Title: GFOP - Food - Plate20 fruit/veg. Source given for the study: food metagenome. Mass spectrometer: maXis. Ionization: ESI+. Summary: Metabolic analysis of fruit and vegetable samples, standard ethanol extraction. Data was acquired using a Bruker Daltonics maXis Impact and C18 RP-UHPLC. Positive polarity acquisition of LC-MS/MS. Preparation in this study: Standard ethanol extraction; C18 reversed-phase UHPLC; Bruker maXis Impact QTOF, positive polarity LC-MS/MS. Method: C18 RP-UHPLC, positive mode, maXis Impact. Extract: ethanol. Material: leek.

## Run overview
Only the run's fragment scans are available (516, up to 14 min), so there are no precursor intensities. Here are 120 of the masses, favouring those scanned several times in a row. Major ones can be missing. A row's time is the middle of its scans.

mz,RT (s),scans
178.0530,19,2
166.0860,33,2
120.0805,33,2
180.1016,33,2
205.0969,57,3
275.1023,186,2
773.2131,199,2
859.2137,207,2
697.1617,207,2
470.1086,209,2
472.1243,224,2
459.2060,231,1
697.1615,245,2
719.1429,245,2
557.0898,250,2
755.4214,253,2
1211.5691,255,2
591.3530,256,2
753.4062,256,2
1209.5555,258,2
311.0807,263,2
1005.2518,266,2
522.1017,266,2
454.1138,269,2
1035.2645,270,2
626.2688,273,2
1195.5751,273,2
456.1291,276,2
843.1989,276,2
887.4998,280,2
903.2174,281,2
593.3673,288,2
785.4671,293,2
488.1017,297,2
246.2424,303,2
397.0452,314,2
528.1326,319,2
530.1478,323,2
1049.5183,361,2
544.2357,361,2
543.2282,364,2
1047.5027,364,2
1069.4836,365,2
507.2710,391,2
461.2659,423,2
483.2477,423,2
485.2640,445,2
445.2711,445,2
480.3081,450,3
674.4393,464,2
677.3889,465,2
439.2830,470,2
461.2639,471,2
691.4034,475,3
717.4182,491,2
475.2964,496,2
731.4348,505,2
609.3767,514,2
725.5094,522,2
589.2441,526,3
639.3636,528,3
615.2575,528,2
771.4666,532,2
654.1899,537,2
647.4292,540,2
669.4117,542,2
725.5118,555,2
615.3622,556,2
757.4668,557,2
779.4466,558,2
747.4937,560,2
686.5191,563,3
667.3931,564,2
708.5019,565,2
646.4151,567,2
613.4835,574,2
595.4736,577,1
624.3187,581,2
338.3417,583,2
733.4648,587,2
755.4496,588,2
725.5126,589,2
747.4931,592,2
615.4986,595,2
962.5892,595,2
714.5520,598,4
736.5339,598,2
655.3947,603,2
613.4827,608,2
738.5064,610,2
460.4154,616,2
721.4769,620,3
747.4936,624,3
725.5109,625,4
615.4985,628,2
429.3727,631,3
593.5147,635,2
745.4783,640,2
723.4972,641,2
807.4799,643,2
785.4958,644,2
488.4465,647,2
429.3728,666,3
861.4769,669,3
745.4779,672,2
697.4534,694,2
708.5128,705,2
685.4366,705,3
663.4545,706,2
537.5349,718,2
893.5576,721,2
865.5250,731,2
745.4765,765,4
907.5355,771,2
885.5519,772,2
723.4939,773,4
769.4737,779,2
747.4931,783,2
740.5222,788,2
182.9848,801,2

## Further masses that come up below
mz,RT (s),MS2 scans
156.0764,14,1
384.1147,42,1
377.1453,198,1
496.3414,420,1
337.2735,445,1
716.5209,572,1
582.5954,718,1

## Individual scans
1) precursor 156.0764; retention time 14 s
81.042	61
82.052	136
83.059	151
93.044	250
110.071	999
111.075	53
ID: [M+H]+ of histidine (C6H9N3O2); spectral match. NC(Cc1cnc[nH]1)C(=O)O. Belongs to Carboxylic acids and derivatives.
Fragment ions: 83.059: C4H7N2+ from *Cc1cnc[nH]1; 93.044: C5H5N2+; 110.071: C5H8N3+ histidine immonium

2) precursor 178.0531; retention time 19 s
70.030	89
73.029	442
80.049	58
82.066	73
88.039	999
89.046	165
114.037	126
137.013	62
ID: Tentatively S-(1-Propenyl)-cysteine sulfoxide, CC=C[S+]([O-])CC(N)C(=O)O (C6H11NO3S, [M+H]+). (p = 0.53). Likely class: Carboxylic acids and derivatives.
Fragment ions: 73.029: C3H5O2+; 80.049: C5H6N+; 82.066: C5H8N+; 88.039: C3H6NO2+; 114.037: C5H8NS+
Possible structures for C6H11NO3S [M+H]+ (probability): S-(1-Propenyl)-cysteine sulfoxide, CC=C[S+]([O-])CC(N)C(=O)O (53%); not listed (47%)

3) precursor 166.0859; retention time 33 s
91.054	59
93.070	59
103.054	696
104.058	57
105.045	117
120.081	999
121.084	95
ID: [M+H]+, C9H11NO2, NC(Cc1ccccc1)C(=O)O, Phenylalanine [level 2]. Class: Organic acids and derivatives / Carboxylic acids and derivatives.
Fragment ions: 91.054: C7H7+ benzyl/tropylium; 93.070: C7H9+ from *Cc1ccccc1; 103.054: C8H7+; 120.081: C8H10N+ phenylalanine immonium

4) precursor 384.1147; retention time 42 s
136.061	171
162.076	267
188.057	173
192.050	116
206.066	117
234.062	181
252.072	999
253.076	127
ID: C14H17N5O8, seen as [M+H]+. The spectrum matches S-N6-succinyladenosine, O=C(O)CC(Nc1ncnc2c1ncn2C1OC(CO)C(O)C1O)C(=O)O (MSI level 2). No standard was run, so an isomer is possible. Class: Purine nucleosides.
Fragment ions: 136.061: C5H6N5+ protonated adenine; 162.076: C6H12NO4+; 188.057: C8H6N5O+; 234.062: C9H8N5O3+; 252.072: C9H10N5O4+ from *n1cnc2c(NC(CC(=O)O)C(=O)O)ncnc21

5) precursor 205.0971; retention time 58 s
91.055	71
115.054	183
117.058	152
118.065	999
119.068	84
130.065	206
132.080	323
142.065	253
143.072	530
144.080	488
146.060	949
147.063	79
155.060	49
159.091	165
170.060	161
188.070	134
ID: [M+H]+ of Tryptophan (C11H12N2O2); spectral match. NC(Cc1c[nH]c2ccccc12)C(=O)O. Class: Indoles and derivatives.
Fragment ions: 91.055: C7H7+; 115.054: C9H7+; 117.058: C8H7N+•; 118.065: C8H8N+ from *c1c[nH]c2ccccc12; 130.065: C9H8N+ indolylmethyl (quinolinium); 132.080: C9H10N+ from *Cc1c[nH]c2ccccc12; 142.065: C10H8N+; 143.072: C10H9N+•; 144.080: C10H10N+; 146.060: C9H8NO+; 159.091: C10H11N2+ tryptophan immonium; 170.060: C11H8NO+; 188.070: C11H10NO2+

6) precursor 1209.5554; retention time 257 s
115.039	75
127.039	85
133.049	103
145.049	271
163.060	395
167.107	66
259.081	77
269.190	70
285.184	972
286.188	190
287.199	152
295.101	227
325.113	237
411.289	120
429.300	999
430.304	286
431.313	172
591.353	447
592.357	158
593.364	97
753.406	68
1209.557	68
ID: Tentatively CC1CCC2(OC1)OC1CC3C4CC=C5CC(OC6OC(CO)C(OC7OC(CO)C(O)C(OC8OC(CO)C(O)C(O)C8O)C7OC7OC(CO)C(O)C(OC8OCC(O)C(O)C8O)C7O)C(O)C6O)CCC5(C)C4CC(=O)C3(C)C1C2C or a related isomer (C56H88O28, [M+H]+). (p = 0.52). Likely class: Steroids and steroid derivatives.
Fragment ions: 115.039: C5H7O3+; 127.039: C6H7O3+; 133.049: C5H9O4+; 145.049: C6H9O4+; 163.060: C6H11O5+; 167.107: C10H15O2+; 259.081: C11H15O7+; 269.190: C19H25O+; 285.184: C19H25O2+; 287.199: C19H27O2+; 295.101: C11H19O9+; 325.113: C12H21O10+; 411.289: C27H39O3+; 429.300: C27H41O4+; 431.313: C27H43O4+; 753.406: C39H61O14+; 1209.557: precursor
Possible structures (probability): CC1CCC2(OC1)OC1CC3C4CC=C5CC(OC6OC(CO)C(OC7OC(CO)C(O)C(OC8OC(CO)C(O)C(O)C8O)C7OC7OC(CO)C(O)C(OC8OCC(O)C(O)C8O)C7O)C(O)C6O)CCC5(C)C4CC(=O)C3(C)C1C2C as [M+H]+ (8%); CC(CCC1(O)OC2CC3C4CC=C5CC(OC6OC(CO)C(OC7OC(CO)C(O)C(OC8OCC(O)C(O)C8O)C7OC7OC(CO)C(O)C(O)C7O)C(O)C6O)CCC5(C)C4CC(=O)C3(C)C2C1C)COC1OC(CO)C(O)C(O)C1O as [M+H-H2O]+ (3%); not listed (89%)

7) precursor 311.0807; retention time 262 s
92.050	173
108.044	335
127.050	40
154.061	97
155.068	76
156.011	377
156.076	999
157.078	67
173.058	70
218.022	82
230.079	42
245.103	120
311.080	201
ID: Likely Sulfadimethoxine, COc1cc(NS(=O)(=O)c2ccc(N)cc2)nc(OC)n1 (C12H14N4O4S, [M+H]+). (p = 0.79). Likely class: Benzene and substituted derivatives.
Fragment ions: 92.050: C6H6N+ from *c1ccc(N)cc1; 108.044: C6H6NO+; 127.050: C5H7N2O2+; 154.061: C6H8N3O2+ from *Nc1cc(OC)nc(OC)n1; 156.011: C6H6NO2S+ from *S(=O)(=O)c1ccc(N)cc1; 156.076: C6H10N3O2+ from *Nc1cc(OC)nc(OC)n1; 218.022: C6H8N3O4S+ from *S(=O)(=O)Nc1cc(OC)nc(OC)n1; 245.103: C12H13N4O2+; 311.080: precursor
Possible structures for C12H14N4O4S [M+H]+ (probability): Sulfadimethoxine, COc1cc(NS(=O)(=O)c2ccc(N)cc2)nc(OC)n1 (79%); sulphamoprine, COc1cc(OC)nc(NS(=O)(=O)c2ccc(N)cc2)n1 (9%); Sulfadoxine, COc1ncnc(NS(=O)(=O)c2ccc(N)cc2)c1OC (5%); not listed (7%)

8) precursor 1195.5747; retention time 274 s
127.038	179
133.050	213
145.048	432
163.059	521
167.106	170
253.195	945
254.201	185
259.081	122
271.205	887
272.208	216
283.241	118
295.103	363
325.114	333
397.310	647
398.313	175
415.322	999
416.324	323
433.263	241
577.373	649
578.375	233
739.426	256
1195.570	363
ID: Tentatively CC1=C(CCC(C)COC2OC(CO)C(O)C(O)C2O)OC2CC3C4CC=C5CC(OC6OC(CO)C(OC7OC(CO)C(O)C(OC8OCC(O)C(O)C8O)C7OC7OC(CO)C(O)C(O)C7O)C(O)C6O)CCC5(C)C4CCC3(C)C12 or a related isomer (C56H90O27, [M+H]+). (p = 0.52). Likely class: Steroids and steroid derivatives.
Fragment ions: 127.038: C6H7O3+; 133.050: C5H9O4+; 145.048: C6H9O4+; 163.059: C6H11O5+; 167.106: C10H15O2+; 253.195: C19H25+; 259.081: C11H15O7+; 271.205: C19H27O+; 283.241: C21H31+; 295.103: C11H19O9+; 397.310: C27H41O2+; 415.322: C27H43O3+; 739.426: C39H63O13+; 1195.570: precursor
Possible structures (probability): CC1=C(CCC(C)COC2OC(CO)C(O)C(O)C2O)OC2CC3C4CC=C5CC(OC6OC(CO)C(OC7OC(CO)C(O)C(OC8OCC(O)C(O)C8O)C7OC7OC(CO)C(O)C(O)C7O)C(O)C6O)CCC5(C)C4CCC3(C)C12 as [M+H]+ (40%); CC(CCC1(O)OC2CC3C4CC=C5CC(OC6OC(CO)C(OC7OC(COC8OCC(O)C(O)C8O)C(OC8OC(CO)C(O)C(O)C8O)C(O)C7O)C(O)C6O)CCC5(C)C4CCC3(C)C2C1C)COC1OC(CO)C(O)C(O)C1O as [M+H-H2O]+ (10%); not listed (50%)

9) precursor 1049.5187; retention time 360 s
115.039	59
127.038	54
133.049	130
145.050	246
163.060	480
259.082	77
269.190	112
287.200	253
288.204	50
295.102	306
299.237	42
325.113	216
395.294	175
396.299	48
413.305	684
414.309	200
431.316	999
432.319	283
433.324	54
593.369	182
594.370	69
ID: Tentatively Terrestrosin D, CC1CCC2(OC1)OC1CC3C4CCC5CC(OC6OC(CO)C(OC7OC(CO)C(O)C(OC8OCC(O)C(O)C8O)C7OC7OC(CO)C(O)C(O)C7O)C(O)C6O)CCC5(C)C4CC(=O)C3(C)C1C2C or a related isomer (C50H80O23, [M+H]+). (p = 0.50). Likely class: Steroids and steroid derivatives.
Fragment ions: 115.039: C5H7O3+; 127.038: C6H7O3+; 133.049: C5H9O4+; 145.050: C6H9O4+; 163.060: C6H11O5+; 259.082: C11H15O7+; 269.190: C19H25O+; 287.200: C19H27O2+; 295.102: C11H19O9+; 299.237: C21H31O+; 325.113: C12H21O10+; 395.294: C27H39O2+; 413.305: C27H41O3+; 431.316: C27H43O4+; 593.369: C33H53O9+

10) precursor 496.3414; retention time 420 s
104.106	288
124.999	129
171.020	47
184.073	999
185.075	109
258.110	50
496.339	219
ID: [M+H]+ of LPC 16:0, C24H50NO7P (rule-based lipid annotation).
Fragment ions: 104.106: C5H14NO+; 124.999: C2H6O4P+; 171.020: C7H8O3P+; 184.073: C5H15NO4P+; 258.110: C8H21NO6P+; 496.339: precursor

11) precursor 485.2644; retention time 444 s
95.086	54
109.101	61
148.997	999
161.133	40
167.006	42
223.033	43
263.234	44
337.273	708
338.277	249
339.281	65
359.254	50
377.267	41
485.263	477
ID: Tentatively CCCCCC=CCC=CCCCCCCCC(=O)OCC(O)COP(=O)(O)OCC or a related isomer (C23H43O7P, [M+Na]+). (p = 0.52). Likely class: Glycerophospholipids.
Fragment ions: 95.086: C7H11+; 109.101: C8H13+; 148.997: C2H7NaO4P+; 161.133: C12H17+; 223.033: C5H13NaO6P+; 263.234: C16H32NaO+; 337.273: C21H37O3+; 359.254: C21H36NaO3+; 377.267: C23H37O4+; 485.263: precursor
Possible structures for C23H43O7P [M+Na]+ (probability): CCCCCC=CCC=CCCCCCCCC(=O)OCC(O)COP(=O)(O)OCC (35%); CCCCCC=CCC=CCCCCCCCC(=O)OCC(O)COP(=O)(OC)OC (in silico) (7%); not listed (58%)

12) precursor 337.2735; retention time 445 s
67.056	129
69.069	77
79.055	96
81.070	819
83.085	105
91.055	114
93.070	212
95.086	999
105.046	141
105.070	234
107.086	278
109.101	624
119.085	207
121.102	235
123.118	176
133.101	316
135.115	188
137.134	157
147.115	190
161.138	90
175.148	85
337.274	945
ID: Tentatively the lipid MG 18:2 (C21H38O4, [M+H-H2O]+). (p = 0.57).
Fragment ions: 69.069: C5H9+; 79.055: C6H7+; 81.070: C6H9+; 83.085: C6H11+; 91.055: C7H7+; 93.070: C7H9+; 95.086: C7H11+; 105.070: C8H9+; 107.086: C8H11+; 109.101: C8H13+; 119.085: C9H11+; 121.102: C9H13+; 133.101: C10H13+; 175.148: C13H19+; 337.274: precursor

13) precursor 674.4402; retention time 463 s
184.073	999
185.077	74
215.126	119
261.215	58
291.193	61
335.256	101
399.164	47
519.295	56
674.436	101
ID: Tentatively the lipid PS O-29:3 (C35H64NO9P, [M+H]+). (p = 0.53).
Fragment ions: 184.073: C5H15NO4P+; 674.436: precursor

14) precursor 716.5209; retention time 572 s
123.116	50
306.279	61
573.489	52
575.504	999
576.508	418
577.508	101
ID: PE 34:2, C39H74NO8P, [M+H]+; phosphatidylethanolamine by its class-specific fragments.
Fragment ions: 123.116: C9H15+; 306.279: C20H36NO+; 573.489: C37H65O4+; 575.504: C37H67O4+

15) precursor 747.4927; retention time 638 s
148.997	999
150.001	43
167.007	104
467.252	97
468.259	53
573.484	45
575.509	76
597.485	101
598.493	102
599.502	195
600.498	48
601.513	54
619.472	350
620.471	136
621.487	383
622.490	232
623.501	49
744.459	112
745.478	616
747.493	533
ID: CCCCCC=CCC=CCCCCCCCC(=O)OCC(COP(=O)(O)OCC)OC(=O)CCCCCCCC=CCC=CCCCCC or a close isomer (C41H73O8P, [M+Na]+). (p = 0.97). Likely class: Glycerophospholipids.
Fragment ions: 148.997: C2H7NaO4P+; 467.252: C23H41NaO6P+; 573.484: C35H66NaO4+; 623.501: C39H68NaO4+; 747.493: precursor
Possible structures for C41H73O8P [M+Na]+ (probability): CCCCCC=CCC=CCCCCCCCC(=O)OCC(COP(=O)(O)OCC)OC(=O)CCCCCCCC=CCC=CCCCCC (31%); CCCCCC=CCC=CCC=CCC=CCCCC(=O)OC(COC(=O)CCCCCCCCCCCCCCC)COP(=O)(O)OCC (9%); CCCCC=CCC=CCCCCCCCC(=O)OCC(COP(=O)(O)OCC)OC(=O)CCCCCCCC=CCC=CCCCCCC (3%); not listed (57%)

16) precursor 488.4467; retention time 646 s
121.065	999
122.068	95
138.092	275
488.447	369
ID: [M+H]+ of N-Tetracosanoyltyramine (C32H57NO2); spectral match. CCCCCCCCCCCCCCCCCCCCCCCC(=O)NCCc1ccc(O)cc1 Chain isomers are possible. Compound class: Benzenoids / Phenols.
Fragment ions: 121.065: C8H9O+; 138.092: C8H12NO+; 488.447: precursor

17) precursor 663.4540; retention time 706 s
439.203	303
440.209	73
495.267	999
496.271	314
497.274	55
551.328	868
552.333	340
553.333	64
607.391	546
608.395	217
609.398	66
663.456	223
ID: [M+H]+ of Tris(2,4-di-tert-butylphenyl)phosphate (C42H63O4P); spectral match. CC(C)(C)c1ccc(OP(=O)(Oc2ccc(C(C)(C)C)cc2C(C)(C)C)Oc2ccc(C(C)(C)C)cc2C(C)(C)C)c(C(C)(C)C)c1. Belongs to Organic phosphoric acids and derivatives.
Fragment ions: 439.203: C26H32O4P+; 551.328: C34H48O4P+; 607.391: C38H56O4P+; 663.456: precursor

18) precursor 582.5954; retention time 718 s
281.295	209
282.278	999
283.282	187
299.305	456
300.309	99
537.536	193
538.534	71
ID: [M+NH4]+ of C36H72N2O2; probably N-[2-(hexadecanoylamino)ethyl]octadecanamide, CCCCCCCCCCCCCCCCCC(=O)NCCNC(=O)CCCCCCCCCCCCCCC or a near isomer. (p = 0.72).
Fragment ions: 281.295: C18H37N2+; 282.278: C18H36NO+; 299.305: C18H39N2O+; 537.536: C34H69N2O2+

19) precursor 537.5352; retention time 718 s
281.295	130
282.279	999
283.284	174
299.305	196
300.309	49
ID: Tentatively N-[2-(hexadecanoylamino)ethyl]hexadecanamide, CCCCCCCCCCCCCCCC(=O)NCCNC(=O)CCCCCCCCCCCCCCC or a related isomer (C34H68N2O2, [M+H]+). (p = 0.68). Likely class: Fatty Acyls.
Fragment ions: 281.295: C18H37N2+; 282.279: C18H36NO+; 299.305: C18H39N2O+

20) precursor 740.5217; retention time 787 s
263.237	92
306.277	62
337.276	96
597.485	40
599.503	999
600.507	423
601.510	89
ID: Fragments are those of a phosphatidylethanolamine. Mass fits PE 36:4, C41H74NO8P, as [M+H]+.
Fragment ions: 263.237: C18H31O+; 306.277: C20H36NO+; 599.503: C39H67O4+

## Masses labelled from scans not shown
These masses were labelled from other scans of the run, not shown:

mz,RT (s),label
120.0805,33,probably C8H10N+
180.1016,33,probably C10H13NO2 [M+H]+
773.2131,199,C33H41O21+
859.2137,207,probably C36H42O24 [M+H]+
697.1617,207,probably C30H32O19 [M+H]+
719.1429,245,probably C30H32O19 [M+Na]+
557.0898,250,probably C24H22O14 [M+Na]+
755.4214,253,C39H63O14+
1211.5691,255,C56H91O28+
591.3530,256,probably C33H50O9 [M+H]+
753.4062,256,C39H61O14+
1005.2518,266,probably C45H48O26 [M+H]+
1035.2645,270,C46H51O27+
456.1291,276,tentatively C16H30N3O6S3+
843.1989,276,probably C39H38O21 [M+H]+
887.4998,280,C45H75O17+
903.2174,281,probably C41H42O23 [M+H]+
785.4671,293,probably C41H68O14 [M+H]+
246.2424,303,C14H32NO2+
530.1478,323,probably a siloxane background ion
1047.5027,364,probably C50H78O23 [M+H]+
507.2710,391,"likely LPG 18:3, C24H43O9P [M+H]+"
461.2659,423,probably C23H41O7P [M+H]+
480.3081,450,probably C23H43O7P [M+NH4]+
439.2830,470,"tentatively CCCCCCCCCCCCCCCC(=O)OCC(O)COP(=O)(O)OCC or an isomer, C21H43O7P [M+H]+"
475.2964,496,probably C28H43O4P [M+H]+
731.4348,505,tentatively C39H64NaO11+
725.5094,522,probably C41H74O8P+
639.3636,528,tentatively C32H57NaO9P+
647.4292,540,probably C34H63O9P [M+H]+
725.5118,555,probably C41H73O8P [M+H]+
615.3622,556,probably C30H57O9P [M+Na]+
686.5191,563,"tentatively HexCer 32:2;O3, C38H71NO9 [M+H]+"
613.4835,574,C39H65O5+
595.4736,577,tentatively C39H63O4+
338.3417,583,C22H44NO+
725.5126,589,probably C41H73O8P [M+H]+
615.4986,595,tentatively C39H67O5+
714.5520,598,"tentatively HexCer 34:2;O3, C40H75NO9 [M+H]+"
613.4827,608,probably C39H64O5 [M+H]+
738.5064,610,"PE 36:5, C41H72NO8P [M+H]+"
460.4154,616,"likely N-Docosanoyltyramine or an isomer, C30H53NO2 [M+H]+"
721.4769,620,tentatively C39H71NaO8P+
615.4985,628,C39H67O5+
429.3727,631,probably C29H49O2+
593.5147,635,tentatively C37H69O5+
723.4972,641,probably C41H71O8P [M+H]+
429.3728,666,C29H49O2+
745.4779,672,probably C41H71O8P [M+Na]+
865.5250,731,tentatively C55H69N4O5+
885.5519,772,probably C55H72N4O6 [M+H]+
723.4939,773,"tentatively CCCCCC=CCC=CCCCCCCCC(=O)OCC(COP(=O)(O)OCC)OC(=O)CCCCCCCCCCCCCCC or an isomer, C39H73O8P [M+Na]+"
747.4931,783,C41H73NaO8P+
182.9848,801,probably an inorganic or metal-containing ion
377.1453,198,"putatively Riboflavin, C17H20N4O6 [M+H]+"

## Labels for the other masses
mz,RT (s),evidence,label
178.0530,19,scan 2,"tentatively S-(1-Propenyl)-cysteine sulfoxide, C6H11NO3S [M+H]+"
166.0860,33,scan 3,"putatively Phenylalanine, C9H11NO2 [M+H]+"
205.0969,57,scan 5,"putatively Tryptophan, C11H12N2O2 [M+H]+"
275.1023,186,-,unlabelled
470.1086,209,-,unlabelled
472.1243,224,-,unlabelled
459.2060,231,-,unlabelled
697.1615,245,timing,probably [M+H]+ of the molecule that gives 719.1429 (C30H32O19)
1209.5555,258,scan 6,"tentatively CC1CCC2(OC1)OC1CC3C4CC=C5CC(OC6OC(CO)C(OC7OC(CO)C(O)C(OC8OC(CO)C(O)C(O)C8O)C7OC7OC(CO)C(O)C(OC8OCC(O)C(O)C8O)C7O)C(O)C6O)CCC5(C)C4CC(=O)C3(C)C1C2C or an isomer, C56H88O28 [M+H]+"
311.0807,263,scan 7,"likely Sulfadimethoxine, C12H14N4O4S [M+H]+, often an added standard"
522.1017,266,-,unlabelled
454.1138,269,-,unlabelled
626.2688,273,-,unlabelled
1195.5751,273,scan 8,"tentatively CC1=C(CCC(C)COC2OC(CO)C(O)C(O)C2O)OC2CC3C4CC=C5CC(OC6OC(CO)C(OC7OC(CO)C(O)C(OC8OCC(O)C(O)C8O)C7OC7OC(CO)C(O)C(O)C7O)C(O)C6O)CCC5(C)C4CCC3(C)C12 or an isomer, C56H90O27 [M+H]+"
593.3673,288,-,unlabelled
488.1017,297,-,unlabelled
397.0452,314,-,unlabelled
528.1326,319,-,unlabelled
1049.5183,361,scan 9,"tentatively Terrestrosin D or an isomer, C50H80O23 [M+H]+"
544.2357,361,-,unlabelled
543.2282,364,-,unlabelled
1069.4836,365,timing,probably [M+Na]+ of the molecule that gives 1047.5027 (C50H78O23)
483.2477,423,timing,probably [M+Na]+ of the molecule that gives 461.2659 (C23H41O7P)
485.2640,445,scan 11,"tentatively CCCCCC=CCC=CCCCCCCCC(=O)OCC(O)COP(=O)(O)OCC or an isomer, C23H43O7P [M+Na]+"
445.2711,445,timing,probably [M+H-H2O]+ of the molecule that gives 480.3081 (C23H43O7P)
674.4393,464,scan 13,"tentatively PS O-29:3, C35H64NO9P [M+H]+"
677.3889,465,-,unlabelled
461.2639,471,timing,probably [M+Na]+ of the molecule that gives 439.2830 (tentatively CCCCCCCCCCCCCCCC(=O)OCC(O)COP(=O)(O)OCC or an isomer)
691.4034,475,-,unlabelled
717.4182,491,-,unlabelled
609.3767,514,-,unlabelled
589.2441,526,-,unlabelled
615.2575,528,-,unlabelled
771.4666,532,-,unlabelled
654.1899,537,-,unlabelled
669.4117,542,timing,probably [M+Na]+ of the molecule that gives 647.4292 (C34H63O9P)
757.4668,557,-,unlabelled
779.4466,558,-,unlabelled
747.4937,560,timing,probably [M+Na]+ of the molecule that gives 725.5118 (C41H73O8P)
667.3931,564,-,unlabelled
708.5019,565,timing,probably [M+Na]+ of the molecule that gives 686.5191 (tentatively HexCer 32:2;O3)
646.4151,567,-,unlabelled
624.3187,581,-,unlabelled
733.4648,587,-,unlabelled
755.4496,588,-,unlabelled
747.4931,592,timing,probably [M+Na]+ of the molecule that gives 725.5126 (C41H73O8P)
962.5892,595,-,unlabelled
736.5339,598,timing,probably [M+Na]+ of the molecule that gives 714.5520 (tentatively HexCer 34:2;O3)
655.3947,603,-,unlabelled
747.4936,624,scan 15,"CCCCCC=CCC=CCCCCCCCC(=O)OCC(COP(=O)(O)OCC)OC(=O)CCCCCCCC=CCC=CCCCCC or an isomer, C41H73O8P [M+Na]+"
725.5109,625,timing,probably [M+H]+ of the molecule that gives 747.4936 (C41H73O8P)
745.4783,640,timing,probably [M+Na]+ of the molecule that gives 723.4972 (C41H71O8P)
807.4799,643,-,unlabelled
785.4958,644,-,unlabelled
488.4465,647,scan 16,"putatively N-Tetracosanoyltyramine or an isomer, C32H57NO2 [M+H]+"
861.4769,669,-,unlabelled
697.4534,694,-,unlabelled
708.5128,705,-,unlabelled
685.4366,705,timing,"probably [M+Na]+ of the molecule that gives 663.4545 (putatively Tris(2,4-di-tert-butylphenyl)phosphate), usually a lab contaminant"
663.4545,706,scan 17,"putatively Tris(2,4-di-tert-butylphenyl)phosphate, C42H63O4P [M+H]+, usually a lab contaminant"
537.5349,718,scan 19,"tentatively N-[2-(hexadecanoylamino)ethyl]hexadecanamide or an isomer, C34H68N2O2 [M+H]+, usually a lab contaminant"
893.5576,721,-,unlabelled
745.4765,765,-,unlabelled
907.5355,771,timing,probably [M+Na]+ of the molecule that gives 885.5519 (C55H72N4O6)
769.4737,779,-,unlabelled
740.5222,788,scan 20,"PE 36:4, C41H74NO8P [M+H]+"
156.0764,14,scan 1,"putatively histidine, C6H9N3O2 [M+H]+"
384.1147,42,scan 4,"putatively S-N6-succinyladenosine, C14H17N5O8 [M+H]+"
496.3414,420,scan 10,"LPC 16:0, C24H50NO7P [M+H]+"
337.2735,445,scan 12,"tentatively MG 18:2, C21H38O4 [M+H-H2O]+"
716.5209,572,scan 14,"PE 34:2, C39H74NO8P [M+H]+"
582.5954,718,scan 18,"likely N-[2-(hexadecanoylamino)ethyl]octadecanamide or an isomer, C36H72N2O2 [M+NH4]+, usually a lab contaminant"

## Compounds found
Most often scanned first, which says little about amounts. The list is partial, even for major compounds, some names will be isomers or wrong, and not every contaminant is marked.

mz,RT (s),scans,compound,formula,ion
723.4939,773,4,tentatively CCCCCC=CCC=CCCCCCCCC(=O)OCC(COP(=O)(O)OCC)OC(=O)CCCCCCCCCCCCCCC or an isomer,C39H73O8P,[M+Na]+
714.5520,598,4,tentatively HexCer 34:2;O3,C40H75NO9,[M+H]+
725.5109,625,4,CCCCCC=CCC=CCCCCCCCC(=O)OCC(COP(=O)(O)OCC)OC(=O)CCCCCCCC=CCC=CCCCCC or an isomer,C41H73O8P,probably [M+H]+
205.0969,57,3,putatively Tryptophan,C11H12N2O2,[M+H]+
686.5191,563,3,tentatively HexCer 32:2;O3,C38H71NO9,[M+H]+
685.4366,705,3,"putatively Tris(2,4-di-tert-butylphenyl)phosphate, usually a lab contaminant",C42H63O4P,probably [M+Na]+
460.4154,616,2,likely N-Docosanoyltyramine or an isomer,C30H53NO2,[M+H]+
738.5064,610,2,PE 36:5,C41H72NO8P,[M+H]+
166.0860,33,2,putatively Phenylalanine,C9H11NO2,[M+H]+
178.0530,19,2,tentatively S-(1-Propenyl)-cysteine sulfoxide,C6H11NO3S,[M+H]+
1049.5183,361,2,tentatively Terrestrosin D or an isomer,C50H80O23,[M+H]+
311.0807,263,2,"likely Sulfadimethoxine, often an added standard",C12H14N4O4S,[M+H]+
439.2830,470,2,tentatively CCCCCCCCCCCCCCCC(=O)OCC(O)COP(=O)(O)OCC or an isomer,C21H43O7P,[M+H]+
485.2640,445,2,tentatively CCCCCC=CCC=CCCCCCCCC(=O)OCC(O)COP(=O)(O)OCC or an isomer,C23H43O7P,[M+Na]+
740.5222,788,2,PE 36:4,C41H74NO8P,[M+H]+
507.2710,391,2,likely LPG 18:3,C24H43O9P,[M+H]+
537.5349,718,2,"tentatively N-[2-(hexadecanoylamino)ethyl]hexadecanamide or an isomer, usually a lab contaminant",C34H68N2O2,[M+H]+
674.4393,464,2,tentatively PS O-29:3,C35H64NO9P,[M+H]+
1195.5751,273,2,tentatively CC1=C(CCC(C)COC2OC(CO)C(O)C(O)C2O)OC2CC3C4CC=C5CC(OC6OC(CO)C(OC7OC(CO)C(O)C(OC8OCC(O)C(O)C8O)C7OC7OC(CO)C(O)C(O)C7O)C(O)C6O)CCC5(C)C4CCC3(C)C12 or an isomer,C56H90O27,[M+H]+
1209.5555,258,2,tentatively CC1CCC2(OC1)OC1CC3C4CC=C5CC(OC6OC(CO)C(OC7OC(CO)C(O)C(OC8OC(CO)C(O)C(O)C8O)C7OC7OC(CO)C(O)C(OC8OCC(O)C(O)C8O)C7O)C(O)C6O)CCC5(C)C4CC(=O)C3(C)C1C2C or an isomer,C56H88O28,[M+H]+
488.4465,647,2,putatively N-Tetracosanoyltyramine or an isomer,C32H57NO2,[M+H]+
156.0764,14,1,putatively histidine,C6H9N3O2,[M+H]+
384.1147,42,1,putatively S-N6-succinyladenosine,C14H17N5O8,[M+H]+
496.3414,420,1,LPC 16:0,C24H50NO7P,[M+H]+
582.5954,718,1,"likely N-[2-(hexadecanoylamino)ethyl]octadecanamide or an isomer, usually a lab contaminant",C36H72N2O2,[M+NH4]+
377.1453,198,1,putatively Riboflavin,C17H20N4O6,[M+H]+
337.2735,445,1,tentatively MG 18:2,C21H38O4,[M+H-H2O]+
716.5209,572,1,PE 34:2,C39H74NO8P,[M+H]+